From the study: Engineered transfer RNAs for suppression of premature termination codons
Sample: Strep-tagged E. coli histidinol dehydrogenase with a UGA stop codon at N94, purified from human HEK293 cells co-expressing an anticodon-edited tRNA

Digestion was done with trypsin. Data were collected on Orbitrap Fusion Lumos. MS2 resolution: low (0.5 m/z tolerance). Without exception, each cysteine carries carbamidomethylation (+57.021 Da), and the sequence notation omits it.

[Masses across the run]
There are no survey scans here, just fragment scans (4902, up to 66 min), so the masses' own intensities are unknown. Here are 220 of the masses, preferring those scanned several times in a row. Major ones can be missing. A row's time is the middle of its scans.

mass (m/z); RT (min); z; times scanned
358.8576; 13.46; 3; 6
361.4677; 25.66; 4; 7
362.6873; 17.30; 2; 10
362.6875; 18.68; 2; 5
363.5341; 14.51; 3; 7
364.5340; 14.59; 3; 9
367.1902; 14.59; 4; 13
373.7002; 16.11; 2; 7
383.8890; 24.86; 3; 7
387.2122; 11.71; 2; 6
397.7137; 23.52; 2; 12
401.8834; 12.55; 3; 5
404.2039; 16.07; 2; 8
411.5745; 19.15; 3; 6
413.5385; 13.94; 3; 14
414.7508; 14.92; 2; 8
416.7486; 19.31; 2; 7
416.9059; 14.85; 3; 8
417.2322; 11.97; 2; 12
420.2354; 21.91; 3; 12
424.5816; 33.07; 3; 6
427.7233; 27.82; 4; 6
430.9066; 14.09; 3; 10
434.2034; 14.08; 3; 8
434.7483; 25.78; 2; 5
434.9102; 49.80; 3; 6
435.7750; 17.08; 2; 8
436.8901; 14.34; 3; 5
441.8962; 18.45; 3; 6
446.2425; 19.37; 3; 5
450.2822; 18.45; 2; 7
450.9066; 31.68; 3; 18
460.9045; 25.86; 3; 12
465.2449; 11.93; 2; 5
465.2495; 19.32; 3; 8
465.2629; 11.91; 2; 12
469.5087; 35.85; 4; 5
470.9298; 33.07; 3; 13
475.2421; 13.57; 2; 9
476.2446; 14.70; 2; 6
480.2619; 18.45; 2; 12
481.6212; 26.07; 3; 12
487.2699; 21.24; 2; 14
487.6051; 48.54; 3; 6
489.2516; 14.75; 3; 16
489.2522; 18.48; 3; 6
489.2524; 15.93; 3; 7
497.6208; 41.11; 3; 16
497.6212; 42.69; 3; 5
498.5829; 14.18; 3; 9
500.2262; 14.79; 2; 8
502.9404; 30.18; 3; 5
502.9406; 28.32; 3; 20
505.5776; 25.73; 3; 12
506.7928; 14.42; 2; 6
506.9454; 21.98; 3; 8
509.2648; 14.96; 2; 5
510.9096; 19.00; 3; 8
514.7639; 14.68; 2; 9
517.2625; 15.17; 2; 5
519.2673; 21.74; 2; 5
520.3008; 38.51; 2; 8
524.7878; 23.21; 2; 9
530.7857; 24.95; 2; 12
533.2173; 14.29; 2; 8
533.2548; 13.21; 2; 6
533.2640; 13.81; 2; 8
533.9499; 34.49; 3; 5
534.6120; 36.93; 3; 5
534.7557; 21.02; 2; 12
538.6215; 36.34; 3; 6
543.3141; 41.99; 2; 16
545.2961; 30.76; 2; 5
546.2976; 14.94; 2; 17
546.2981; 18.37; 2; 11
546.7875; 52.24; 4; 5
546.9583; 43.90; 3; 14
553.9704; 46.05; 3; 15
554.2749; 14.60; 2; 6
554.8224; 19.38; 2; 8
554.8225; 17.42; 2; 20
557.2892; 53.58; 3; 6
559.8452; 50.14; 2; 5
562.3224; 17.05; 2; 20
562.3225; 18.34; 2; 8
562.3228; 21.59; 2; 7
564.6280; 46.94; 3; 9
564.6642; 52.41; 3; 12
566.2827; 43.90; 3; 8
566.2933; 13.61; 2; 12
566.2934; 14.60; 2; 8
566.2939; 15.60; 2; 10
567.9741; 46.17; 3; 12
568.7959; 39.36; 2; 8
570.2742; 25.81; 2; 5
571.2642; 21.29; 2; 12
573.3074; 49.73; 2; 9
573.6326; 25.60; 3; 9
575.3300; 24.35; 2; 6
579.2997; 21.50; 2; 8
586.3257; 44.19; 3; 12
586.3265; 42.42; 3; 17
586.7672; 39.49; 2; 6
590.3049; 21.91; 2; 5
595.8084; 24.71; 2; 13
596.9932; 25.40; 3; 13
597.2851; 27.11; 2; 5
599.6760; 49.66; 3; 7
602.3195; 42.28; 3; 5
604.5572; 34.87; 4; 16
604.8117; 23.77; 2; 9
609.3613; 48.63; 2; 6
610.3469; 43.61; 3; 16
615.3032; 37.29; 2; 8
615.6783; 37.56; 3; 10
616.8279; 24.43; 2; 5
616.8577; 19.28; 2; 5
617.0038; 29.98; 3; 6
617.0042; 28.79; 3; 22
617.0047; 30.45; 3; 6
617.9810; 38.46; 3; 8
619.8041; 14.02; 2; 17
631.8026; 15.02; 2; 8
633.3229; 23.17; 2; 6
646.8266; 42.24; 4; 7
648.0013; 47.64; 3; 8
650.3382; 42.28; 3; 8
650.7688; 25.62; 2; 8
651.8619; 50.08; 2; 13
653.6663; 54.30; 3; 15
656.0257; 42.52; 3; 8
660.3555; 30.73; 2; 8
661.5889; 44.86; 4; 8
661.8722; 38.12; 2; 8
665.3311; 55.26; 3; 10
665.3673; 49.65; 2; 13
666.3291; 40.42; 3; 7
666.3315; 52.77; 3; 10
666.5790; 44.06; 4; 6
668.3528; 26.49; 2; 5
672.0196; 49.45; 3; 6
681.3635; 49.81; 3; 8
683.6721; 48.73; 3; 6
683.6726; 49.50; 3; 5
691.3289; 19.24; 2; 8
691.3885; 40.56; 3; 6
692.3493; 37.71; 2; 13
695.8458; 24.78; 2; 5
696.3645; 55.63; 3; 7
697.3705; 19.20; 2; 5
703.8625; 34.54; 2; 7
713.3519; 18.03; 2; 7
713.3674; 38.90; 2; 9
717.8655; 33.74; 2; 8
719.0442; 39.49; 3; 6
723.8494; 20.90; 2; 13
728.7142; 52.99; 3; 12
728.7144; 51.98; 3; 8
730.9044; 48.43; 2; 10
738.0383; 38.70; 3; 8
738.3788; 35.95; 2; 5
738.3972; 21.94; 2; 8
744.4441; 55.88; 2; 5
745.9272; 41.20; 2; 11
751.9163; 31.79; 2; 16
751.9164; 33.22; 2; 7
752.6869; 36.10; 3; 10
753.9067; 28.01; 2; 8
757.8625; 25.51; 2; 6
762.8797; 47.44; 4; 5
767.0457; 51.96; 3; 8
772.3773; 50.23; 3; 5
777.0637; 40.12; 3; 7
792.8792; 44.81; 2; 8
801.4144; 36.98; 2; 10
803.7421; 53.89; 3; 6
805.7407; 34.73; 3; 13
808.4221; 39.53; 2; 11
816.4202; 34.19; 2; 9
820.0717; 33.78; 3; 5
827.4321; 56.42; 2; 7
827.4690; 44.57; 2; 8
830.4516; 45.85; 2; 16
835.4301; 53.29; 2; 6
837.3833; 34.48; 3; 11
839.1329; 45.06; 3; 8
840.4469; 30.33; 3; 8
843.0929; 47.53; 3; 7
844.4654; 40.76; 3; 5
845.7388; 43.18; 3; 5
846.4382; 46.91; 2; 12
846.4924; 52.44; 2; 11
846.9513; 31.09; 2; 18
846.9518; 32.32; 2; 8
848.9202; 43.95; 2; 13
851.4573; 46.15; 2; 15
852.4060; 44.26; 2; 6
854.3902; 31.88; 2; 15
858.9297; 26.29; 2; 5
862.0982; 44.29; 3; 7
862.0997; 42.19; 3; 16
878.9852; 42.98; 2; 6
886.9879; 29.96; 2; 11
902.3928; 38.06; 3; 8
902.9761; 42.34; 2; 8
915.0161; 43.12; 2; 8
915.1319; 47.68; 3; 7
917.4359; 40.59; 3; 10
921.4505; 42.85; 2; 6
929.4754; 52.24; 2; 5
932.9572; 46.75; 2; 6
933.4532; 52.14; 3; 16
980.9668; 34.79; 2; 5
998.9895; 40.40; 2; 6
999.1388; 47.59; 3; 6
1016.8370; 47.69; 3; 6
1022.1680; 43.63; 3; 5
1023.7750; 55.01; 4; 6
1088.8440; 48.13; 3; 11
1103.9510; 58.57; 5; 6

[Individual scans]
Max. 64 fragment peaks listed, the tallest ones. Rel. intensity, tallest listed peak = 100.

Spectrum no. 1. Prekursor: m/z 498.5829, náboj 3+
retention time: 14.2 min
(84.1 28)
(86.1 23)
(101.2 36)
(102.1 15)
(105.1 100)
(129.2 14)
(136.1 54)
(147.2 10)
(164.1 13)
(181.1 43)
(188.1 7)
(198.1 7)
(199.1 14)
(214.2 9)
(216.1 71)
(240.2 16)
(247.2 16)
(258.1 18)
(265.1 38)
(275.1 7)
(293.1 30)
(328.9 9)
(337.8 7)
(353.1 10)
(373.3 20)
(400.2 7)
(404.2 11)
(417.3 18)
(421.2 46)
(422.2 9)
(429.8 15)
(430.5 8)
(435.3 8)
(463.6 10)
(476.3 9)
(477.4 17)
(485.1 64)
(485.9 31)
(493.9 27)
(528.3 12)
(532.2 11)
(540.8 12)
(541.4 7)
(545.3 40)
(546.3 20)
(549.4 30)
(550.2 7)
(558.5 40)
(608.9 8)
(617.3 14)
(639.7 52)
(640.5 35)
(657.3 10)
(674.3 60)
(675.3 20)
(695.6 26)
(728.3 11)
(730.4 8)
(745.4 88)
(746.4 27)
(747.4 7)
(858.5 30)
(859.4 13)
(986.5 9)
Interpretation: SQYEQLAEQNRK - 0.99
Protein: Keratin, type I cytoskeletal 10 (KRT10, P13645, Homo sapiens) (or a close relative), a common contaminant
Annotated peaks: 86.1 imm(L/I), 129.2 y1-H2O, 136.1 imm(Y), 147.2 y1, 188.1 a2, 198.1 b2-H2O, 199.1 b2-NH3, 216.1 b2, 337.8 y5++, 373.3 y6++, 400.2 y3-NH3, 417.3 y3, 429.8 y7++, 493.9 y8++, 528.3 y4-NH3, 545.3 y4, 558.5 y9++, 639.7 y10++, 657.3 y5-NH3, 674.3 y5, 675.3 y5 iso1, 728.3 y6-NH3, 745.4 y6, 746.4 y6 iso1, 858.5 y7, 859.4 y7 iso1, 986.5 y8

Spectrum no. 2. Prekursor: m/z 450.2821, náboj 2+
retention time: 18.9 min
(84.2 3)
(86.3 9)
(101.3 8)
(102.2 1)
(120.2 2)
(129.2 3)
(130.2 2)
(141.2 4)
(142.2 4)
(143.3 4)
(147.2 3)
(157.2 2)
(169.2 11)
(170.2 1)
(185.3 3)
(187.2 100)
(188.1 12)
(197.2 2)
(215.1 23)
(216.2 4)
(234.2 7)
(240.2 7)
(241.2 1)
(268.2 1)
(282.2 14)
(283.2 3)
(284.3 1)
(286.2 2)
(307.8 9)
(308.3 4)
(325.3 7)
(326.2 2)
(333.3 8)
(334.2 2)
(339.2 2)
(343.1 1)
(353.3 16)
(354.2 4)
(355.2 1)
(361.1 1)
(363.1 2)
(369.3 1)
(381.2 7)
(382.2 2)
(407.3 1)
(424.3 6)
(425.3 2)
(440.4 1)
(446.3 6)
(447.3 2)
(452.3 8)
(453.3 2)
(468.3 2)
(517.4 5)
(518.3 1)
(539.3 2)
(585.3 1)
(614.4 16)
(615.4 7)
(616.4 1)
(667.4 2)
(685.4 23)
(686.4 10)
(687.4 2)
Interpretation: TIAPALVSK - 0.99
Protein: Alpha-enolase (ENO1, P06733, Homo sapiens)
Annotated peaks: 86.3 imm(L/I), 147.2 y1, 187.2 a2, 215.1 b2, 234.2 y2, 286.2 b3, 307.8 y6++, 333.3 y3, 446.3 y4, 447.3 y4 iso1, 517.4 y5, 518.3 y5 iso1, 614.4 y6, 615.4 y6 iso1, 667.4 y7-H2O, 685.4 y7, 686.4 y7 iso1

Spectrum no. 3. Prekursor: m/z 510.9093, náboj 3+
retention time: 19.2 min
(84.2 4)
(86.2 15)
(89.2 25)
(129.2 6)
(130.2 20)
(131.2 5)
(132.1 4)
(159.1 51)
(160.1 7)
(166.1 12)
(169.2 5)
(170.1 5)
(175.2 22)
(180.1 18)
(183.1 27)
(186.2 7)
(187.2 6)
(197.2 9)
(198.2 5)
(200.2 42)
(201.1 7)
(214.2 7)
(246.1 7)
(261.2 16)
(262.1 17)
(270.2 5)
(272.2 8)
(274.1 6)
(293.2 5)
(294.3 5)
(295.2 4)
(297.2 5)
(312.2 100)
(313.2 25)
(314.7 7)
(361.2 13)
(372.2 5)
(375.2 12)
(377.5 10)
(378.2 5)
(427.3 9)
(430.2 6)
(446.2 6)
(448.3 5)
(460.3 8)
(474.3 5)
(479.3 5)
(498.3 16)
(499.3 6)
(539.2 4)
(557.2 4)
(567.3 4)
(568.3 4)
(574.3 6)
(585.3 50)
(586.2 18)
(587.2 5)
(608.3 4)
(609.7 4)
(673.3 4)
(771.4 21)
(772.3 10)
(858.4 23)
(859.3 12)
Interpretation: AQIM[Oxidation]NVSWSADHR - 0.99
Protein: Lipoamide acyltransferase component of branched-chain alpha-keto acid dehydrogenase complex, mitochondrial (DBT, P11182, Homo sapiens)
Annotated peaks: 86.2 imm(L/I), 159.1 imm(W), 175.2 y1, 183.1 b2-NH3, 200.2 b2, 214.2 y3++, 293.2 y5++, 312.2 y2, 427.3 y3, 460.3 b4, 479.3 y8++, 498.3 y4, 499.3 y4 iso1, 557.2 b5-NH3, 567.3 y5-H2O, 568.3 y5-NH3, 574.3 b5, 585.3 y5, 586.2 y5 iso1, 673.3 b6, 771.4 y6, 772.3 y6 iso1, 858.4 y7, 859.3 y7 iso1

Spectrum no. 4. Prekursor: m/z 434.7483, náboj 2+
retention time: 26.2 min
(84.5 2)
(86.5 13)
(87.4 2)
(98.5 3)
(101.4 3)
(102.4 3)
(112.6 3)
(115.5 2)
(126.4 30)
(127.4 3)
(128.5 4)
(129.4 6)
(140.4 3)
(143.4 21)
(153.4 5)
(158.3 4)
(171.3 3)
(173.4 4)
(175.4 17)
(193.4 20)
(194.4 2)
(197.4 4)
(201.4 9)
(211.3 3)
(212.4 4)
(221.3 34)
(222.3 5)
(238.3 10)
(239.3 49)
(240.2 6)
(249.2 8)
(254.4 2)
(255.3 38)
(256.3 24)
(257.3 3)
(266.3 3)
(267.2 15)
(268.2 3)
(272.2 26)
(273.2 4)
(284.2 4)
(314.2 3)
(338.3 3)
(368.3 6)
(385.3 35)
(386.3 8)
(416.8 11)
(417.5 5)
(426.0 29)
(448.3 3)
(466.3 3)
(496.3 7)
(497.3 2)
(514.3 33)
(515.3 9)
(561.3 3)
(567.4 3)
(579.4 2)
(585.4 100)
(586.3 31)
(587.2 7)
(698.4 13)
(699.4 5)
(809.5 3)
Interpretation: LGLTEAHK - 0.60; else PDALSLPR - 0.10
The fragments do not clearly separate these candidates.
Protein: Phostensin (PPP1R18, Q6NYC8, Homo sapiens), if the peptide is right
Annotated peaks (best match): 267.2 y2-NH3 or b3-NH3, 338.3 y3-NH3, 385.3 b4, 386.3 b4 iso1, 426.0 precursor-H2O++, 466.3 y4-H2O, 496.3 b5-H2O, 497.3 b5-H2O iso1, 514.3 b5, 515.3 b5 iso1, 585.4 y5, 586.3 y5 iso1, 698.4 y6, 699.4 y6 iso1

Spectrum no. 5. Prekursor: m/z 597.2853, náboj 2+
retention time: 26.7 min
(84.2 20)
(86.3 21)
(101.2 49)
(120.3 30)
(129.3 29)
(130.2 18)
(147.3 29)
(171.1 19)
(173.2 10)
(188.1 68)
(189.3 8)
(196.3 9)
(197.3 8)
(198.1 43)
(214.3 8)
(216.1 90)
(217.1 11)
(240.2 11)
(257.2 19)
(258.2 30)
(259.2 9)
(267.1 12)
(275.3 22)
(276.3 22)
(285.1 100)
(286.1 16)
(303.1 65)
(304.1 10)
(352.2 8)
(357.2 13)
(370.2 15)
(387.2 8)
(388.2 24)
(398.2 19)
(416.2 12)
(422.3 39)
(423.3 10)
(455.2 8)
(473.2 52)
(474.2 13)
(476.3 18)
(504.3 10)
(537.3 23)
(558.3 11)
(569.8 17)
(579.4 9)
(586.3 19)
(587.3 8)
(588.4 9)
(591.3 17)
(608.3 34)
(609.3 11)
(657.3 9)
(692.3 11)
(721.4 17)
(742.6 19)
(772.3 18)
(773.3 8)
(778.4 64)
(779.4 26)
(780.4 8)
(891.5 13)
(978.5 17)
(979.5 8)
Interpretation: KSSLGNDETDK - 0.98
Protein: Protein cordon-bleu (COBL, O75128, Homo sapiens)
Annotated peaks: 101.2 a1, 188.1 a2, 198.1 b2-H2O, 216.1 b2, 285.1 b3-H2O, 303.1 b3, 388.2 a4, 398.2 b4-H2O, 416.2 b4, 455.2 b5-H2O, 473.2 b5, 588.4 precursor-H2O++, 721.4 y6, 778.4 y7, 779.4 y7 iso1, 891.5 y8, 978.5 y9, 979.5 y9 iso1

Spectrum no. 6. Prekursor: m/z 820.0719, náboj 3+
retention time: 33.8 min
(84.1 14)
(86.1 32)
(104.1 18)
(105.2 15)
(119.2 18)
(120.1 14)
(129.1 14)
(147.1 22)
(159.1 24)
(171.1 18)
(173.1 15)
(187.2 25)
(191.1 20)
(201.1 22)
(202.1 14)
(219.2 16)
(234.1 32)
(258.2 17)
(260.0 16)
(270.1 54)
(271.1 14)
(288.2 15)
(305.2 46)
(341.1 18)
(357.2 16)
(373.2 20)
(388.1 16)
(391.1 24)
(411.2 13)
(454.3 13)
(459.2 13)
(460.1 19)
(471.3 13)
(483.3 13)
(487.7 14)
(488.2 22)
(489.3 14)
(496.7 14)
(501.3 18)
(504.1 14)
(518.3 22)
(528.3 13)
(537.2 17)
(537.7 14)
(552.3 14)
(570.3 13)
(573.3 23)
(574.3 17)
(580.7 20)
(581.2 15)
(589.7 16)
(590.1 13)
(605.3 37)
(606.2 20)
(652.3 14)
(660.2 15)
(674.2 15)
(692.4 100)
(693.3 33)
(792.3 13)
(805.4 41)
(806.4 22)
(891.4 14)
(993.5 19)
Interpretation: MSGDLSSNVTVSVTSSTISSNVASK - 0.99
Protein: Keratin, type II cytoskeletal 2 epidermal (KRT2, P35908, Homo sapiens) (or a close relative), a common contaminant
Annotated peaks: 86.1 imm(L/I), 104.1 imm(M), 129.1 y1-H2O, 147.1 y1, 191.1 a2, 201.1 b2-H2O, 219.2 b2, 234.1 y2, 288.2 y3-NH3, 305.2 y3, 391.1 b4, 501.3 y5-NH3, 504.1 b5, 518.3 y5, 589.7 b12++, 605.3 y6, 660.2 b7-H2O, 692.4 y7, 693.3 y7 iso1, 792.3 b8, 805.4 y8, 806.4 y8 iso1, 891.4 b9, 993.5 y10

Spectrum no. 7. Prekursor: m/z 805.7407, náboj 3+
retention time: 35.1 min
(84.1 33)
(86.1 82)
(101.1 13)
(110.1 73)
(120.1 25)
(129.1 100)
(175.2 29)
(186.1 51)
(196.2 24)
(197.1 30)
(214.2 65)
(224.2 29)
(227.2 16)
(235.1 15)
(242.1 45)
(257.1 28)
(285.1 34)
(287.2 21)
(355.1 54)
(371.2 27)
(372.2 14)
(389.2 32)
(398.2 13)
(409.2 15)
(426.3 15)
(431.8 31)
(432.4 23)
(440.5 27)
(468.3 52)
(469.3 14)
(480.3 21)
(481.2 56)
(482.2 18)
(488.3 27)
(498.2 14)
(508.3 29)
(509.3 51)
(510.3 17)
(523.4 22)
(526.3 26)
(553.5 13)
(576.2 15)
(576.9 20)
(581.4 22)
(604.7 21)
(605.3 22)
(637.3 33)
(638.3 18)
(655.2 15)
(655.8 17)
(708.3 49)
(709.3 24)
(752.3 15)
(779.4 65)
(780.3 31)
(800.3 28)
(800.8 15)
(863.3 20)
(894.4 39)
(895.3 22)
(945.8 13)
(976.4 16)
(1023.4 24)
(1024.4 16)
Interpretation: QLFHPEQLITGKEDAANNYAR - 0.99
Protein: Tubulin alpha-1B chain (TUBA1B, P68363, Homo sapiens) (or a close relative)
Annotated peaks: 86.1 imm(L/I), 101.1 a1, 110.1 imm(H), 120.1 imm(F), 175.2 y1, 214.2 a2, 224.2 b2-H2O, 242.1 b2, 371.2 b3-H2O, 389.2 b3, 409.2 y3, 508.3 b4-H2O or b13+++, 509.3 b4-NH3, 510.3 b4-NH3 iso1, 523.4 y4, 526.3 b4, 576.2 y10++, 604.7 y11++ or b10++, 637.3 y5, 638.3 y5 iso1, 655.2 y12++, 708.3 y6, 709.3 y6 iso1, 752.3 b6, 779.4 y7, 780.3 y7 iso1, 894.4 y8, 895.3 y8 iso1, 1023.4 y9, 1024.4 y9 iso1

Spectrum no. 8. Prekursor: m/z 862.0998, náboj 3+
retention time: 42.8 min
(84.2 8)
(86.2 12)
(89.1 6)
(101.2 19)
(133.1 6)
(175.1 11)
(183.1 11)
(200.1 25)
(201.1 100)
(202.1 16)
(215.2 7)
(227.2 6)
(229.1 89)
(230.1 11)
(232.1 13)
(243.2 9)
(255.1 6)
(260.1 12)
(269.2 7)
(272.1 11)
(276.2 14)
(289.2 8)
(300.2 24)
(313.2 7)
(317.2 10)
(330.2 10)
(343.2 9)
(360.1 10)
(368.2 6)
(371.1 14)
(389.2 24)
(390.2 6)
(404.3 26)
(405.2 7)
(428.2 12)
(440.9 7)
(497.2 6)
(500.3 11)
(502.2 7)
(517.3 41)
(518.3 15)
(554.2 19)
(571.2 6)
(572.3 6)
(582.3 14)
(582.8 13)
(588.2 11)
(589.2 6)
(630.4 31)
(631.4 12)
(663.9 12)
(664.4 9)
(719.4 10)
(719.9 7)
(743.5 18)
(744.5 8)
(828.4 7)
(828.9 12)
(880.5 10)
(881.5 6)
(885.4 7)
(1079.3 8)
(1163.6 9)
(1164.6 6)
Interpretation: DLAQCVEISNQYGPEHLIIQTR - 0.99
Protein: Histidinol dehydrogenase (hisD, P06988, Escherichia coli)
Annotated peaks: 86.2 imm(L/I), 175.1 y1, 201.1 a2, 229.1 b2, 272.1 a3, 276.2 y2, 300.2 b3, 404.3 y3, 405.2 y3 iso1, 428.2 b4, 440.9 y7++, 500.3 y4-NH3, 517.3 y4, 518.3 y4 iso1, 571.2 b5-NH3, 582.3 y10++, 588.2 b5, 630.4 y5, 631.4 y5 iso1, 663.9 y11++, 743.5 y6, 744.5 y6 iso1, 828.9 y14++, 880.5 y7, 881.5 y7 iso1, 1079.3 y18++, 1163.6 y10, 1164.6 y10 iso1

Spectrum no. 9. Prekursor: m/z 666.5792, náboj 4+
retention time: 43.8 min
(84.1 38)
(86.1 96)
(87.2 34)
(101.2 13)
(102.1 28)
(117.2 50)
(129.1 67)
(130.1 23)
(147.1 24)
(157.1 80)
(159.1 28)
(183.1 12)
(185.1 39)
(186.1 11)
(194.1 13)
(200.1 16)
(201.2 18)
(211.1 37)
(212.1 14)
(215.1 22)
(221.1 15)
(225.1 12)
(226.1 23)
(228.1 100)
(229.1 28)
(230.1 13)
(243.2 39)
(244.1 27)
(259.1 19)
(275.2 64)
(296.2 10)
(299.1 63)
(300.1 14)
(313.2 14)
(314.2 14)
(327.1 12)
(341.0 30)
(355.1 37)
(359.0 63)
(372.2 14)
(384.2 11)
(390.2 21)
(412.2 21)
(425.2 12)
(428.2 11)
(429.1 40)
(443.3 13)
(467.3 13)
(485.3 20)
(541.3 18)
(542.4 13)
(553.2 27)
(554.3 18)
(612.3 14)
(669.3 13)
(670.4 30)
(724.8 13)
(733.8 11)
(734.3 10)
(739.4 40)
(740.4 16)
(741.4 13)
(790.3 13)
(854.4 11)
Interpretation: VQALEEANNDLENKIQDWYDKK - 0.99
Protein: Keratin, type I cytoskeletal 9 (KRT9, P35527, Homo sapiens) (or a close relative), a common contaminant
Annotated peaks: 86.1 imm(L/I), 129.1 y1-H2O, 147.1 y1, 159.1 imm(W), 200.1 a2, 211.1 b2-NH3, 228.1 b2, 275.2 y2, 299.1 b3, 372.2 y3-H2O, 390.2 y3, 412.2 b4, 541.3 b5, 553.2 y4, 612.3 y9++, 669.3 y10++, 670.4 b6, 734.3 y11++, 739.4 y5, 740.4 y5 iso1, 854.4 y6

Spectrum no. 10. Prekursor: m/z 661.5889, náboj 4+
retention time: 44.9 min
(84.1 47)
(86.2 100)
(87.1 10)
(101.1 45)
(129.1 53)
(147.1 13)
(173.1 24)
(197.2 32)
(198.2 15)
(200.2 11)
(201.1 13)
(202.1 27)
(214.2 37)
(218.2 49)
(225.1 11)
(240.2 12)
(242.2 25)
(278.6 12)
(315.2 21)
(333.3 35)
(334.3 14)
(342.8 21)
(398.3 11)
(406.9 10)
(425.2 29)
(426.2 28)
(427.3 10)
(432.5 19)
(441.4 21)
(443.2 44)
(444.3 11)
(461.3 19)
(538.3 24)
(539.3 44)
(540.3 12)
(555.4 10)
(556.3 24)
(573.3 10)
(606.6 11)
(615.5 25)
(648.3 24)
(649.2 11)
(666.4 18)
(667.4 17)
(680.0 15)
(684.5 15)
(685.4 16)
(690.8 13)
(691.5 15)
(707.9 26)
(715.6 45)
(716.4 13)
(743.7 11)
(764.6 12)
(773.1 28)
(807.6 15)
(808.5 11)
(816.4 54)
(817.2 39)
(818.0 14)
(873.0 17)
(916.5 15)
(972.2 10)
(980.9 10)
Interpretation: QISNLQQSISDAEQRGENALKDAK - 0.99
Protein: Keratin, type II cytoskeletal 1 (KRT1, P04264, Homo sapiens) (or a close relative), a common contaminant
Annotated peaks: 86.2 imm(L/I), 101.1 a1, 129.1 y1-H2O, 147.1 y1, 200.2 y2-H2O, 201.1 y2-NH3, 214.2 a2, 218.2 y2, 225.1 b2-NH3, 242.2 b2, 315.2 y3-H2O, 333.3 y3, 425.2 b4-H2O, 443.2 b4, 461.3 y4, 538.3 b5-H2O, 539.3 b5-NH3, 540.3 b5-NH3 iso1, 556.3 b5, 615.5 y11++, 666.4 b6-H2O, 680.0 y12++, 684.5 b6, 707.9 b13++, 715.6 y13++, 773.1 y14++, 816.4 y15++, 873.0 y16++, 916.5 y17++

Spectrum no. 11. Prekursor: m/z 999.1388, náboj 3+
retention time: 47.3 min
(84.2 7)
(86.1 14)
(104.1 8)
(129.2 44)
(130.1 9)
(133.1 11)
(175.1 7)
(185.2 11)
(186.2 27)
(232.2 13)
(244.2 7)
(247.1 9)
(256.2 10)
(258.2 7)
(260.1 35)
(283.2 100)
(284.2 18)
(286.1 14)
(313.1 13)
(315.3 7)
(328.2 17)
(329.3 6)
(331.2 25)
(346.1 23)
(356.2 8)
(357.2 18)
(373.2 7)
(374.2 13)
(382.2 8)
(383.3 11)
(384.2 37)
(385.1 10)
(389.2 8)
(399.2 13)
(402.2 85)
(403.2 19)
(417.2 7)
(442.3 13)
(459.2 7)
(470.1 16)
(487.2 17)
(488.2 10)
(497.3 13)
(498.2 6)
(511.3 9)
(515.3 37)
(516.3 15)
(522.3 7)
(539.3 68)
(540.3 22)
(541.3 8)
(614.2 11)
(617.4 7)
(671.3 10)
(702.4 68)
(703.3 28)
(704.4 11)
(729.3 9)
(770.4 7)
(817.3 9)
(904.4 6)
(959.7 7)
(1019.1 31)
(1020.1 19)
Interpretation: SGDAAIVDMVPGKPMCVESFSDYPPLGR - 0.99
Protein: Elongation factor 1-alpha 1 (EEF1A1, P68104, Homo sapiens) (or a close relative)
Annotated peaks: 86.1 imm(L/I), 104.1 imm(M), 175.1 y1, 232.2 y2, 258.2 b6++, 260.1 b3, 313.1 b4-H2O, 328.2 y3-NH3, 331.2 b4, 374.2 a5, 384.2 b5-H2O, 385.1 b5-H2O iso1, 402.2 b5, 403.2 b5 iso1, 442.3 y4, 487.2 a6, 497.3 b6-H2O, 515.3 b6, 516.3 b6 iso1, 522.3 y5-NH3, 539.3 y5, 540.3 y5 iso1, 614.2 b7, 702.4 y6, 703.3 y6 iso1, 729.3 b8, 817.3 y7, 904.4 y8, 1019.1 y18++

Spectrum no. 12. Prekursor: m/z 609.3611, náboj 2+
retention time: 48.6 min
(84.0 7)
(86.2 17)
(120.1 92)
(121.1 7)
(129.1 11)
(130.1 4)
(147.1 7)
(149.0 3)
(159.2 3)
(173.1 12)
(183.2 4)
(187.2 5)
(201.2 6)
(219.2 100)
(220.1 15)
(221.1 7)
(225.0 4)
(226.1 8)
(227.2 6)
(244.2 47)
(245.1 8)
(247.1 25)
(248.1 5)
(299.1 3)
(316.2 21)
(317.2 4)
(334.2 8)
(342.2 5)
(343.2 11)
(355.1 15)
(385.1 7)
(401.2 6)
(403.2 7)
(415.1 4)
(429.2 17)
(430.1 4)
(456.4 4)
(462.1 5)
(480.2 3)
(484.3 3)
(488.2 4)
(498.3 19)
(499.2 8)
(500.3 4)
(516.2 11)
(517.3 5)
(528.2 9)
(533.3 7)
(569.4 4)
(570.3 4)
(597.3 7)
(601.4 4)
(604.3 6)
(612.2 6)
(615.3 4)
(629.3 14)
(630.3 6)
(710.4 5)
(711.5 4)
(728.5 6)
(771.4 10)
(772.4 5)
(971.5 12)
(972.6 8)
Interpretation: FVSISDLLVPK - 0.99
Protein: Rab GDP dissociation inhibitor beta (GDI2, P50395, Homo sapiens)
Annotated peaks: 86.2 imm(L/I), 129.1 y1-H2O, 147.1 y1, 219.2 a2, 226.1 y2-H2O, 244.2 y2, 247.1 b2, 316.2 b3-H2O, 334.2 b3, 343.2 y3, 429.2 b4-H2O, 430.1 b4-H2O iso1, 456.4 y4, 516.2 b5-H2O, 517.3 b5-H2O iso1, 569.4 y5, 771.4 y7, 772.4 y7 iso1, 971.5 y9, 972.6 y9 iso1

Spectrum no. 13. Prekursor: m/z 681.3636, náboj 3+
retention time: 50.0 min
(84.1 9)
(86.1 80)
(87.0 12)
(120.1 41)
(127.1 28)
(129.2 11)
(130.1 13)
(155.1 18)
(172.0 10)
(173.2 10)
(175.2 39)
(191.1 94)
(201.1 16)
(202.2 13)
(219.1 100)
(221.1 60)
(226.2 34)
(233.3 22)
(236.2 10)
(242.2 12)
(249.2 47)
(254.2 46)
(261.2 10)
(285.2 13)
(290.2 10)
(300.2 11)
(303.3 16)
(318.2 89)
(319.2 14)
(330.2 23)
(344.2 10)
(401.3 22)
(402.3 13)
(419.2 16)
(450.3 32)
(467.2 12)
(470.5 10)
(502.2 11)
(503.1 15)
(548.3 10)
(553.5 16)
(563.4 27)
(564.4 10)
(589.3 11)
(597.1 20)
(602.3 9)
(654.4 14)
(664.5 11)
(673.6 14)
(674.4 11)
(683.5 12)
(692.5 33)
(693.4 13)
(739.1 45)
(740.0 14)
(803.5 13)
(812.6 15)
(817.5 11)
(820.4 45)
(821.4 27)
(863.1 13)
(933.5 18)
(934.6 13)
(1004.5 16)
Interpretation: M[Oxidation]AVTFIGNSTAIQELFKR - 0.99
Protein: Tubulin beta chain (TUBB, P07437, Homo sapiens)
Annotated peaks: 86.1 imm(L/I), 120.1 imm(F), 175.2 y1, 191.1 a2, 219.1 b2, 285.2 y2-H2O, 290.2 a3, 300.2 b3-H2O, 303.3 y2, 318.2 b3, 419.2 b4, 450.3 y3, 548.3 b5-H2O, 553.5 y9++, 563.4 y4, 564.4 y4 iso1, 597.1 y10++, 692.5 y5, 693.4 y5 iso1, 739.1 y13++, 803.5 y6-NH3 or y14-H2O++, 812.6 y14++, 820.4 y6, 821.4 y6 iso1, 863.1 y15++, 933.5 y7, 1004.5 y8

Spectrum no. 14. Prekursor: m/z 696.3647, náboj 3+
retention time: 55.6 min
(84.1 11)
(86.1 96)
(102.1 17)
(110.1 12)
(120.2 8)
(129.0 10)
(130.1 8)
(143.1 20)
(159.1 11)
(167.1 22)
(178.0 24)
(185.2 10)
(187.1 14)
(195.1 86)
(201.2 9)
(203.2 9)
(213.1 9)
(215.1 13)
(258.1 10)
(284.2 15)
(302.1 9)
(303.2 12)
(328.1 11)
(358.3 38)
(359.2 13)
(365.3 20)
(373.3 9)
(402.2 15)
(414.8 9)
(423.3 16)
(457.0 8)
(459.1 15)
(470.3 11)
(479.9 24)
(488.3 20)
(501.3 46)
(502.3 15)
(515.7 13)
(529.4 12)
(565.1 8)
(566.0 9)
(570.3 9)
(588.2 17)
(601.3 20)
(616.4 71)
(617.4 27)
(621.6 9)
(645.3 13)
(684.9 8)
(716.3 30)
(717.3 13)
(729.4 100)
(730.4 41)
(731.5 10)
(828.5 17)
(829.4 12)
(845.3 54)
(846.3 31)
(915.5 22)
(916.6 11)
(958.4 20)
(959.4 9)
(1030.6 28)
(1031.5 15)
Interpretation: GHYTEGAELVDSVLDVVRK - 0.99
Protein: Tubulin beta-4B chain (TUBB4B, P68371, Homo sapiens) (or a close relative)
Annotated peaks: 86.1 imm(L/I), 110.1 imm(H), 129.0 y1-H2O, 167.1 a2, 195.1 b2, 303.2 y2, 358.3 b3, 359.2 b3 iso1, 365.3 y6++, 402.2 y3, 423.3 b8++, 459.1 b4, 479.9 b9++, 501.3 y4, 502.3 y4 iso1, 529.4 b10++, 570.3 b5-H2O, 588.2 b5, 616.4 y5, 617.4 y5 iso1, 645.3 b6, 716.3 b7, 717.3 b7 iso1, 729.4 y6, 730.4 y6 iso1, 828.5 y7, 829.4 y7 iso1, 845.3 b8, 846.3 b8 iso1, 915.5 y8, 916.6 y8 iso1, 958.4 b9, 959.4 b9 iso1, 1030.6 y9, 1031.5 y9 iso1

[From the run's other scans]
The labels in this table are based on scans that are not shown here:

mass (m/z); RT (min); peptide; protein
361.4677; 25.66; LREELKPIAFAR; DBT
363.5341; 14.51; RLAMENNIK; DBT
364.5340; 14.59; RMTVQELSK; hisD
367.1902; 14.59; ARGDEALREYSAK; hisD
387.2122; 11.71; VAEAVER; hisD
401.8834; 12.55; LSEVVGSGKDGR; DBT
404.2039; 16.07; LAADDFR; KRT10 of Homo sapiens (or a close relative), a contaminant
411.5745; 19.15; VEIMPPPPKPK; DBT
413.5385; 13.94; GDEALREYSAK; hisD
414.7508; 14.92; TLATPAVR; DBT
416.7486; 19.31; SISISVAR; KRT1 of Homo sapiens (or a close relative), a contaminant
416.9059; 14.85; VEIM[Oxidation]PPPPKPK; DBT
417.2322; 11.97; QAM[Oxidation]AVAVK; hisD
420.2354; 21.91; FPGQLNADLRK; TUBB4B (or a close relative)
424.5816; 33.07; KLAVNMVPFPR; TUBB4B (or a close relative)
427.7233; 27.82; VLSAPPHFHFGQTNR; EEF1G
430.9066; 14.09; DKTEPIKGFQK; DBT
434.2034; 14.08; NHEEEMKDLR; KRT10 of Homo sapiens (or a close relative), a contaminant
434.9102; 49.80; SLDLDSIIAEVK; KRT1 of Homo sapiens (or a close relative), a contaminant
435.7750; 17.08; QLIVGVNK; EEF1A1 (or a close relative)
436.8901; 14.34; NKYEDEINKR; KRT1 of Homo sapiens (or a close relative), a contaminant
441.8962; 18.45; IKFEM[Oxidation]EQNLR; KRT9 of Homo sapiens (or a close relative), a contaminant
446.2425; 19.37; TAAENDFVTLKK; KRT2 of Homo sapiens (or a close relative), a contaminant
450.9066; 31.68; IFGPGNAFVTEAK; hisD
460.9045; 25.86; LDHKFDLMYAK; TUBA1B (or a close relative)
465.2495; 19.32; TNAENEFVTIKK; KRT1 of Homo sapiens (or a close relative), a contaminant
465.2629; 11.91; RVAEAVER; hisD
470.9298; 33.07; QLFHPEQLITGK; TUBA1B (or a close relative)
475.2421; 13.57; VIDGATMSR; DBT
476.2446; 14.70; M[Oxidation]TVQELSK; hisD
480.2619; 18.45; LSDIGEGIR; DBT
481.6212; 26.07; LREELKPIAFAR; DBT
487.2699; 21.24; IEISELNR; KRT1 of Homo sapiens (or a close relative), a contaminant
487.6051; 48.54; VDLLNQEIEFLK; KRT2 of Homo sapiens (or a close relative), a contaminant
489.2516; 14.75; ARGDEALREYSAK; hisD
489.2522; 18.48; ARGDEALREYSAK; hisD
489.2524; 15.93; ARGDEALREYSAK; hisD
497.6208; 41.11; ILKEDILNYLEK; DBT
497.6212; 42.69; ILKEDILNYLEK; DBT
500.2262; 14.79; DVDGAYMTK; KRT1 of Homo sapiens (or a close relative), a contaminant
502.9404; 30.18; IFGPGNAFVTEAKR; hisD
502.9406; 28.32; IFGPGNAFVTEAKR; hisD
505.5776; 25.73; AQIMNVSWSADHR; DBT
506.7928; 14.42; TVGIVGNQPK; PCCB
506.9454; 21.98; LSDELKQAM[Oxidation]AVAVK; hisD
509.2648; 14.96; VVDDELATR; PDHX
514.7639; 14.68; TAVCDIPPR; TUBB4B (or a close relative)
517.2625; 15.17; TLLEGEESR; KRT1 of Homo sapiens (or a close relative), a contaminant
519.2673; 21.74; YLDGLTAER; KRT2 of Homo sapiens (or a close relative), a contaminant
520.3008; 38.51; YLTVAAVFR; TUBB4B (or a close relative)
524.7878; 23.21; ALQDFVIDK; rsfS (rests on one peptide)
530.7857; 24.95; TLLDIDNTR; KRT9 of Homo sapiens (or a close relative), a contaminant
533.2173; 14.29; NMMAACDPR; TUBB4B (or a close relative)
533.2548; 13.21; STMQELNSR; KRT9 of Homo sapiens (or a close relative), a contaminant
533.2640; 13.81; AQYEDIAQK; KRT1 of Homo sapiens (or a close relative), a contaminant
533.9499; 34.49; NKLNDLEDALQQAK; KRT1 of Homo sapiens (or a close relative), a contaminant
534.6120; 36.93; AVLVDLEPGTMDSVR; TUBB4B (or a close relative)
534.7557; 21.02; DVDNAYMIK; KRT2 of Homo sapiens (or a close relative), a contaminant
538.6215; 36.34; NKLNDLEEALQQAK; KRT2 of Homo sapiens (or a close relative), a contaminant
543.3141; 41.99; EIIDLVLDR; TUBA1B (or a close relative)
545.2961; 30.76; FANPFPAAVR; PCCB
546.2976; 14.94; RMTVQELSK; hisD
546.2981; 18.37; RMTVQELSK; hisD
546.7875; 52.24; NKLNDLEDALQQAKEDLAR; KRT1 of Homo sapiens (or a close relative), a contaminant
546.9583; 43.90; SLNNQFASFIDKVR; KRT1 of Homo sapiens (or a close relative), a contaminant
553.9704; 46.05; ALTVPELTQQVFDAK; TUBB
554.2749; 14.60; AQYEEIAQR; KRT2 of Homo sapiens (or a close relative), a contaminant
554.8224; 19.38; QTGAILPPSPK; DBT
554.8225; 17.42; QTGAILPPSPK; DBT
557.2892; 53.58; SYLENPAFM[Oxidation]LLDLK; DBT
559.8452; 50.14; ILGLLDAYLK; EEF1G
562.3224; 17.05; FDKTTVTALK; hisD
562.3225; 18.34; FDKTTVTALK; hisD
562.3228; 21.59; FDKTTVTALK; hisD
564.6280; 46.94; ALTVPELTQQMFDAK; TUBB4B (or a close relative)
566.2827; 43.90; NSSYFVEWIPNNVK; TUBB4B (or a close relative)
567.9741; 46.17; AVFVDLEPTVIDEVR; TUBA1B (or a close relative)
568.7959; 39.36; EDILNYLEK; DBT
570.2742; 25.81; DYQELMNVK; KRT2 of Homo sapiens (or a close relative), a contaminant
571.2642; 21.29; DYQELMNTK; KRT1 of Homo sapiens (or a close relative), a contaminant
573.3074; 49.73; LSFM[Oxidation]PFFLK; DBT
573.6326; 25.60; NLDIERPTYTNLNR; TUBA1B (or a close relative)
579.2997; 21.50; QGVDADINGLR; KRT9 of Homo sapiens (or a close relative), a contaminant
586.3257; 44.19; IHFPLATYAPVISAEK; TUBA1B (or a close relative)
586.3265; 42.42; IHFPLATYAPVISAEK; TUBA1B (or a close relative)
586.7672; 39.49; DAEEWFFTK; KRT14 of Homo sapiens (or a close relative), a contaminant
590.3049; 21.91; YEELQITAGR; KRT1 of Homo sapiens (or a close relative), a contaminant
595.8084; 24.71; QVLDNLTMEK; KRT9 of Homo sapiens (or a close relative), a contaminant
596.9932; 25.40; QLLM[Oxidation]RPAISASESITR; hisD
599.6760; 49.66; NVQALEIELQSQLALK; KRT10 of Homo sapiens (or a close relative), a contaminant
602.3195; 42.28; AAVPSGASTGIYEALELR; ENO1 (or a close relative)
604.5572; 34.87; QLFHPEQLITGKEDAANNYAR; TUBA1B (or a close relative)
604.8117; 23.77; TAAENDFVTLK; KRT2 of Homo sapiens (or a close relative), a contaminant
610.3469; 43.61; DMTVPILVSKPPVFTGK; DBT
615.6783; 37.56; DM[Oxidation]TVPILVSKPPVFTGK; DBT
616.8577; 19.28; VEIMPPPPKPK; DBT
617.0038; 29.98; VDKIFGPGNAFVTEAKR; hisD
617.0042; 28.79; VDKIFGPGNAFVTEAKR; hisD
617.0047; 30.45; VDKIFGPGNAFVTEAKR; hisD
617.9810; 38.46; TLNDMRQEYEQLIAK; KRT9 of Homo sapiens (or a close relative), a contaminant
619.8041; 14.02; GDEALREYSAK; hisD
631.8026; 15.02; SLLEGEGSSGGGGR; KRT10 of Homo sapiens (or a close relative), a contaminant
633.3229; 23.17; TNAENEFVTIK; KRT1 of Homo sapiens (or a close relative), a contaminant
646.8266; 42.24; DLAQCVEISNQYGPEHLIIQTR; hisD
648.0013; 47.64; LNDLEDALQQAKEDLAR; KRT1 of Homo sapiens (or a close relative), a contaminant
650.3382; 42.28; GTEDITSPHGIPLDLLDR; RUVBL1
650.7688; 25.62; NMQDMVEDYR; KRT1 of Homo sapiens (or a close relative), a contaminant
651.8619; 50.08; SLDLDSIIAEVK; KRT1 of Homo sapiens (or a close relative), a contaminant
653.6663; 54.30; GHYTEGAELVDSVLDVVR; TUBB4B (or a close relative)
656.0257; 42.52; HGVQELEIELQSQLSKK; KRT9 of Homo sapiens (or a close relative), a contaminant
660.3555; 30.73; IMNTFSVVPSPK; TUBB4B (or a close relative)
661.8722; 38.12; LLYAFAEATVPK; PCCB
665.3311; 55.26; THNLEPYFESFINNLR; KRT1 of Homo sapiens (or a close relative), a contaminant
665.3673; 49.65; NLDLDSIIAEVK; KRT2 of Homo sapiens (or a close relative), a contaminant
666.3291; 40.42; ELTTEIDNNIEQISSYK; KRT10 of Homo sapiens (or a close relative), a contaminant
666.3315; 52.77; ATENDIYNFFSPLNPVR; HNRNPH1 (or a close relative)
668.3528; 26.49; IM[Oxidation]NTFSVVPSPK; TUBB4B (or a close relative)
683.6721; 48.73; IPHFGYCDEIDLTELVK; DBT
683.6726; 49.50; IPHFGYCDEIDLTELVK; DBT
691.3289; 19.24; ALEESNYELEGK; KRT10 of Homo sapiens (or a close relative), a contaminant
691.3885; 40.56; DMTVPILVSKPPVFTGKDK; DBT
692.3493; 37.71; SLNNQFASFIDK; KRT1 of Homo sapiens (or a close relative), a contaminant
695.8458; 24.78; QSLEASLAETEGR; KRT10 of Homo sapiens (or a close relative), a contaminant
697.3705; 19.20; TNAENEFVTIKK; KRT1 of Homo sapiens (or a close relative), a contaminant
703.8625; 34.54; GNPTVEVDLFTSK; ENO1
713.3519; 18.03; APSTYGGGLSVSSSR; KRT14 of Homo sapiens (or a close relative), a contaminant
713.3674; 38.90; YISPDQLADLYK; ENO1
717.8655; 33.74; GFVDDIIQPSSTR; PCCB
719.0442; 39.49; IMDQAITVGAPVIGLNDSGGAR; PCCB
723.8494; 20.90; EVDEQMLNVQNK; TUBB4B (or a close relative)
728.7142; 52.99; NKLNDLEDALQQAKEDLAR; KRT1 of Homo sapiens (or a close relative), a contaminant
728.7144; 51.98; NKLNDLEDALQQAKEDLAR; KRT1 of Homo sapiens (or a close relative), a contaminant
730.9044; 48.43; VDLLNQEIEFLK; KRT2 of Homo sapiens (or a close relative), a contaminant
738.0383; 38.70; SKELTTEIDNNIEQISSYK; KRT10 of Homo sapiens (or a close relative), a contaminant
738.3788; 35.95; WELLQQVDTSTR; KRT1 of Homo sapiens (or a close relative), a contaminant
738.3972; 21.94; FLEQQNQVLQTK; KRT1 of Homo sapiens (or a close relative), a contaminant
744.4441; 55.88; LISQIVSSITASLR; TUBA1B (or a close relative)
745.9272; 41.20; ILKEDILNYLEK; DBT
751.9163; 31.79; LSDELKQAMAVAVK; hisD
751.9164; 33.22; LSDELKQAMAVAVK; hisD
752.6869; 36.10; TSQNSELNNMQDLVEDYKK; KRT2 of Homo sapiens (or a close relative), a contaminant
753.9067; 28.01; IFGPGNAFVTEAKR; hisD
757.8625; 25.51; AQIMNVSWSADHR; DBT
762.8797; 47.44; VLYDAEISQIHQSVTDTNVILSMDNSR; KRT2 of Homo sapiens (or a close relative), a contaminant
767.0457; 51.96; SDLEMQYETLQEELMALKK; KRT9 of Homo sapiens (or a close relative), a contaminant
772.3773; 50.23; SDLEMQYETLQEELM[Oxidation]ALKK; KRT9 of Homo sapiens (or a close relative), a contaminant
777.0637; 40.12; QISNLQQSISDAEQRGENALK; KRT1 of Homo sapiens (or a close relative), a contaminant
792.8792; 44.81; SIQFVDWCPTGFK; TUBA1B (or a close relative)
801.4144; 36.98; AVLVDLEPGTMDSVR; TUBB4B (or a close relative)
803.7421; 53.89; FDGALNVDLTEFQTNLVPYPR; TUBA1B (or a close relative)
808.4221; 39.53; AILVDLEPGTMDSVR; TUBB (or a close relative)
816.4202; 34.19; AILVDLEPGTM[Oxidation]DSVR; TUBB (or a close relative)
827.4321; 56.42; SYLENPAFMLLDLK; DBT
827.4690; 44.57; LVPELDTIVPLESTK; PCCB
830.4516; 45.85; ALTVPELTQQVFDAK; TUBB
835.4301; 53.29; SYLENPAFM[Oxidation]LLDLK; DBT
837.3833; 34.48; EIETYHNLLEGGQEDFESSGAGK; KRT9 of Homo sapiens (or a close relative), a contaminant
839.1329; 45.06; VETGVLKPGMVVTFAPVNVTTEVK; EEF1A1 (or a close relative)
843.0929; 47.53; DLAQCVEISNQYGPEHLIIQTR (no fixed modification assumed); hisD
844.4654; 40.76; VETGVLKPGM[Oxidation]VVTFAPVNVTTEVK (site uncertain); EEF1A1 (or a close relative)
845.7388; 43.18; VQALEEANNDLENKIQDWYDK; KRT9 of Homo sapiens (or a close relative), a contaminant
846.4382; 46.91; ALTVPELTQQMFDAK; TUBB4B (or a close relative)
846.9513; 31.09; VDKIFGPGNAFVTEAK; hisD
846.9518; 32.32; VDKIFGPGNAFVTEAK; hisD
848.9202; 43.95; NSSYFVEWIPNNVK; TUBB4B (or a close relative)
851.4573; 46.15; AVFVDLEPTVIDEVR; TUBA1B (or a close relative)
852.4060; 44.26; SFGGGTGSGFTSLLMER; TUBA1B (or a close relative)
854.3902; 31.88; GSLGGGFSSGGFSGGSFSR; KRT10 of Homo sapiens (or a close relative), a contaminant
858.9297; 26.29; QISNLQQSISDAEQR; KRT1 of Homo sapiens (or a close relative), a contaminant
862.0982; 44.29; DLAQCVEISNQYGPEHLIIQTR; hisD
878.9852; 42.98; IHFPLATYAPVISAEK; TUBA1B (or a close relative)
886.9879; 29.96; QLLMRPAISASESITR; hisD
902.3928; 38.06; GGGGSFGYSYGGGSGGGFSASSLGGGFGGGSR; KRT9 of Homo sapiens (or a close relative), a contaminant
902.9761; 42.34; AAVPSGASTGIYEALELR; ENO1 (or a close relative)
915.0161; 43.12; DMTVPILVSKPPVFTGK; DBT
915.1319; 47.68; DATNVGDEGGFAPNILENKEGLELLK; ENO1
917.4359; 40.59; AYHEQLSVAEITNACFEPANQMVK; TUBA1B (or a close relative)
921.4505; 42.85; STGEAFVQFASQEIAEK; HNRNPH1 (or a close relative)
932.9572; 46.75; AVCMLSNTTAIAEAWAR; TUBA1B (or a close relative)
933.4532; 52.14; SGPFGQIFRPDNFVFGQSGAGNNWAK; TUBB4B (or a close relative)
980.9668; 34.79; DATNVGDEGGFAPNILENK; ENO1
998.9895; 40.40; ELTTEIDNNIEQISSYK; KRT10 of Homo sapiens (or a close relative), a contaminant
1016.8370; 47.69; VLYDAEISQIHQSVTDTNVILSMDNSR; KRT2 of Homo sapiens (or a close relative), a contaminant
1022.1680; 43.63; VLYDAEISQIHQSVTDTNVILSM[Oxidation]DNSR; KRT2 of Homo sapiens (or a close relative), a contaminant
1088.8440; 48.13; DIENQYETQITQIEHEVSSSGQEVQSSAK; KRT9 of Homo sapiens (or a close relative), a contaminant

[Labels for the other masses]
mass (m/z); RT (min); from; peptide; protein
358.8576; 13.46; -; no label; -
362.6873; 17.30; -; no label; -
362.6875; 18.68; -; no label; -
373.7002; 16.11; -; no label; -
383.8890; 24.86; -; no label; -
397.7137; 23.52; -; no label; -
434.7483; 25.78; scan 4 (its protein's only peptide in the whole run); LGLTEAHK (uncertain); PPP1R18, if the peptide is right (rests on one peptide)
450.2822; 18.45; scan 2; TIAPALVSK; ENO1
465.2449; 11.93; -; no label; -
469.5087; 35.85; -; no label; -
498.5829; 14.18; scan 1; SQYEQLAEQNRK; KRT10 of Homo sapiens (or a close relative), a contaminant
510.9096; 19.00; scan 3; AQIM[Oxidation]NVSWSADHR; DBT
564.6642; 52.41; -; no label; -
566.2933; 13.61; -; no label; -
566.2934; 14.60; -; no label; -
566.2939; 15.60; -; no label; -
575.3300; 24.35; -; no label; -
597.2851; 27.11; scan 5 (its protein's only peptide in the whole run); KSSLGNDETDK; COBL (rests on one peptide)
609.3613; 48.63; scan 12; FVSISDLLVPK; GDI2
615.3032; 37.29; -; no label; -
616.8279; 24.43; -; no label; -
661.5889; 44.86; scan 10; QISNLQQSISDAEQRGENALKDAK; KRT1 of Homo sapiens (or a close relative), a contaminant
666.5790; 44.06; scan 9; VQALEEANNDLENKIQDWYDKK; KRT9 of Homo sapiens (or a close relative), a contaminant
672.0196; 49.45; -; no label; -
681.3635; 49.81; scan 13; M[Oxidation]AVTFIGNSTAIQELFKR; TUBB
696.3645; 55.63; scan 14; GHYTEGAELVDSVLDVVRK; TUBB4B (or a close relative)
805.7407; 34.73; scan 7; QLFHPEQLITGKEDAANNYAR; TUBA1B (or a close relative)
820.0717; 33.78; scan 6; MSGDLSSNVTVSVTSSTISSNVASK; KRT2 of Homo sapiens (or a close relative), a contaminant
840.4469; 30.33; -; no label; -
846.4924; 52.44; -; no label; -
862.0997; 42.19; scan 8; DLAQCVEISNQYGPEHLIIQTR; hisD
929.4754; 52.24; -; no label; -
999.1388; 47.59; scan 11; SGDAAIVDMVPGKPMCVESFSDYPPLGR; EEF1A1 (or a close relative)
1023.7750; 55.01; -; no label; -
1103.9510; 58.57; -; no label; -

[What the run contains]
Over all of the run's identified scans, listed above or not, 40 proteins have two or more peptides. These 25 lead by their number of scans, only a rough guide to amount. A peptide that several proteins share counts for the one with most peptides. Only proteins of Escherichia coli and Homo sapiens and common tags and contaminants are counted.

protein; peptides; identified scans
Histidinol dehydrogenase (hisD, P06988, Escherichia coli); 38; 1212
Lipoamide acyltransferase component of branched-chain alpha-keto acid dehydrogenase complex, mitochondrial (DBT, P11182, Homo sapiens); 27; 222
Keratin, type II cytoskeletal 1 (KRT1, P04264, Homo sapiens), a common contaminant; 41; 201
Tubulin alpha-1B chain (TUBA1B, P68363, Homo sapiens) (or a close relative); 19; 170
Tubulin beta-4B chain (TUBB4B, P68371, Homo sapiens); 28; 167
Keratin, type I cytoskeletal 10 (KRT10, P13645, Homo sapiens), a common contaminant; 30; 128
Keratin, type I cytoskeletal 9 (KRT9, P35527, Homo sapiens), a common contaminant; 27; 126
Keratin, type II cytoskeletal 2 epidermal (KRT2, P35908, Homo sapiens), a common contaminant; 25; 116
Alpha-enolase (ENO1, P06733, Homo sapiens); 18; 70
Tubulin beta chain (TUBB, P07437, Homo sapiens); 6; 55
Elongation factor 1-alpha 1 (EEF1A1, P68104, Homo sapiens) (or a close relative); 12; 46
Propionyl-CoA carboxylase beta chain, mitochondrial (PCCB, P05166, Homo sapiens); 13; 41
Elongation factor 1-gamma (EEF1G, P26641, Homo sapiens); 8; 21
Keratin, type II cytoskeletal 5 (KRT5, P13647, Homo sapiens), a common contaminant; 9; 18
RuvB-like 1 (RUVBL1, Q9Y265, Homo sapiens); 7; 18
Heterogeneous nuclear ribonucleoprotein H (HNRNPH1, P31943, Homo sapiens); 5; 17
Keratin, type I cytoskeletal 16 (KRT16, P08779, Homo sapiens), a common contaminant; 7; 12
Vimentin (VIM, P08670, Homo sapiens); 6; 12
Trypsin (P00761, Sus scrofa), a common contaminant; 2; 11
D-3-phosphoglycerate dehydrogenase (PHGDH, O43175, Homo sapiens); 6; 10
Phosphoglycerate kinase 1 (PGK1, P00558, Homo sapiens); 5; 10
RuvB-like 2 (RUVBL2, Q9Y230, Homo sapiens); 5; 9
Rab GDP dissociation inhibitor beta (GDI2, P50395, Homo sapiens); 4; 9
Keratin, type I cytoskeletal 14 (KRT14, P02533, Homo sapiens), a common contaminant; 3; 9
Dihydrolipoyllysine-residue succinyltransferase component of 2-oxoglutarate dehydrogenase complex, mitochondrial (DLST, P36957, Homo sapiens); 5; 8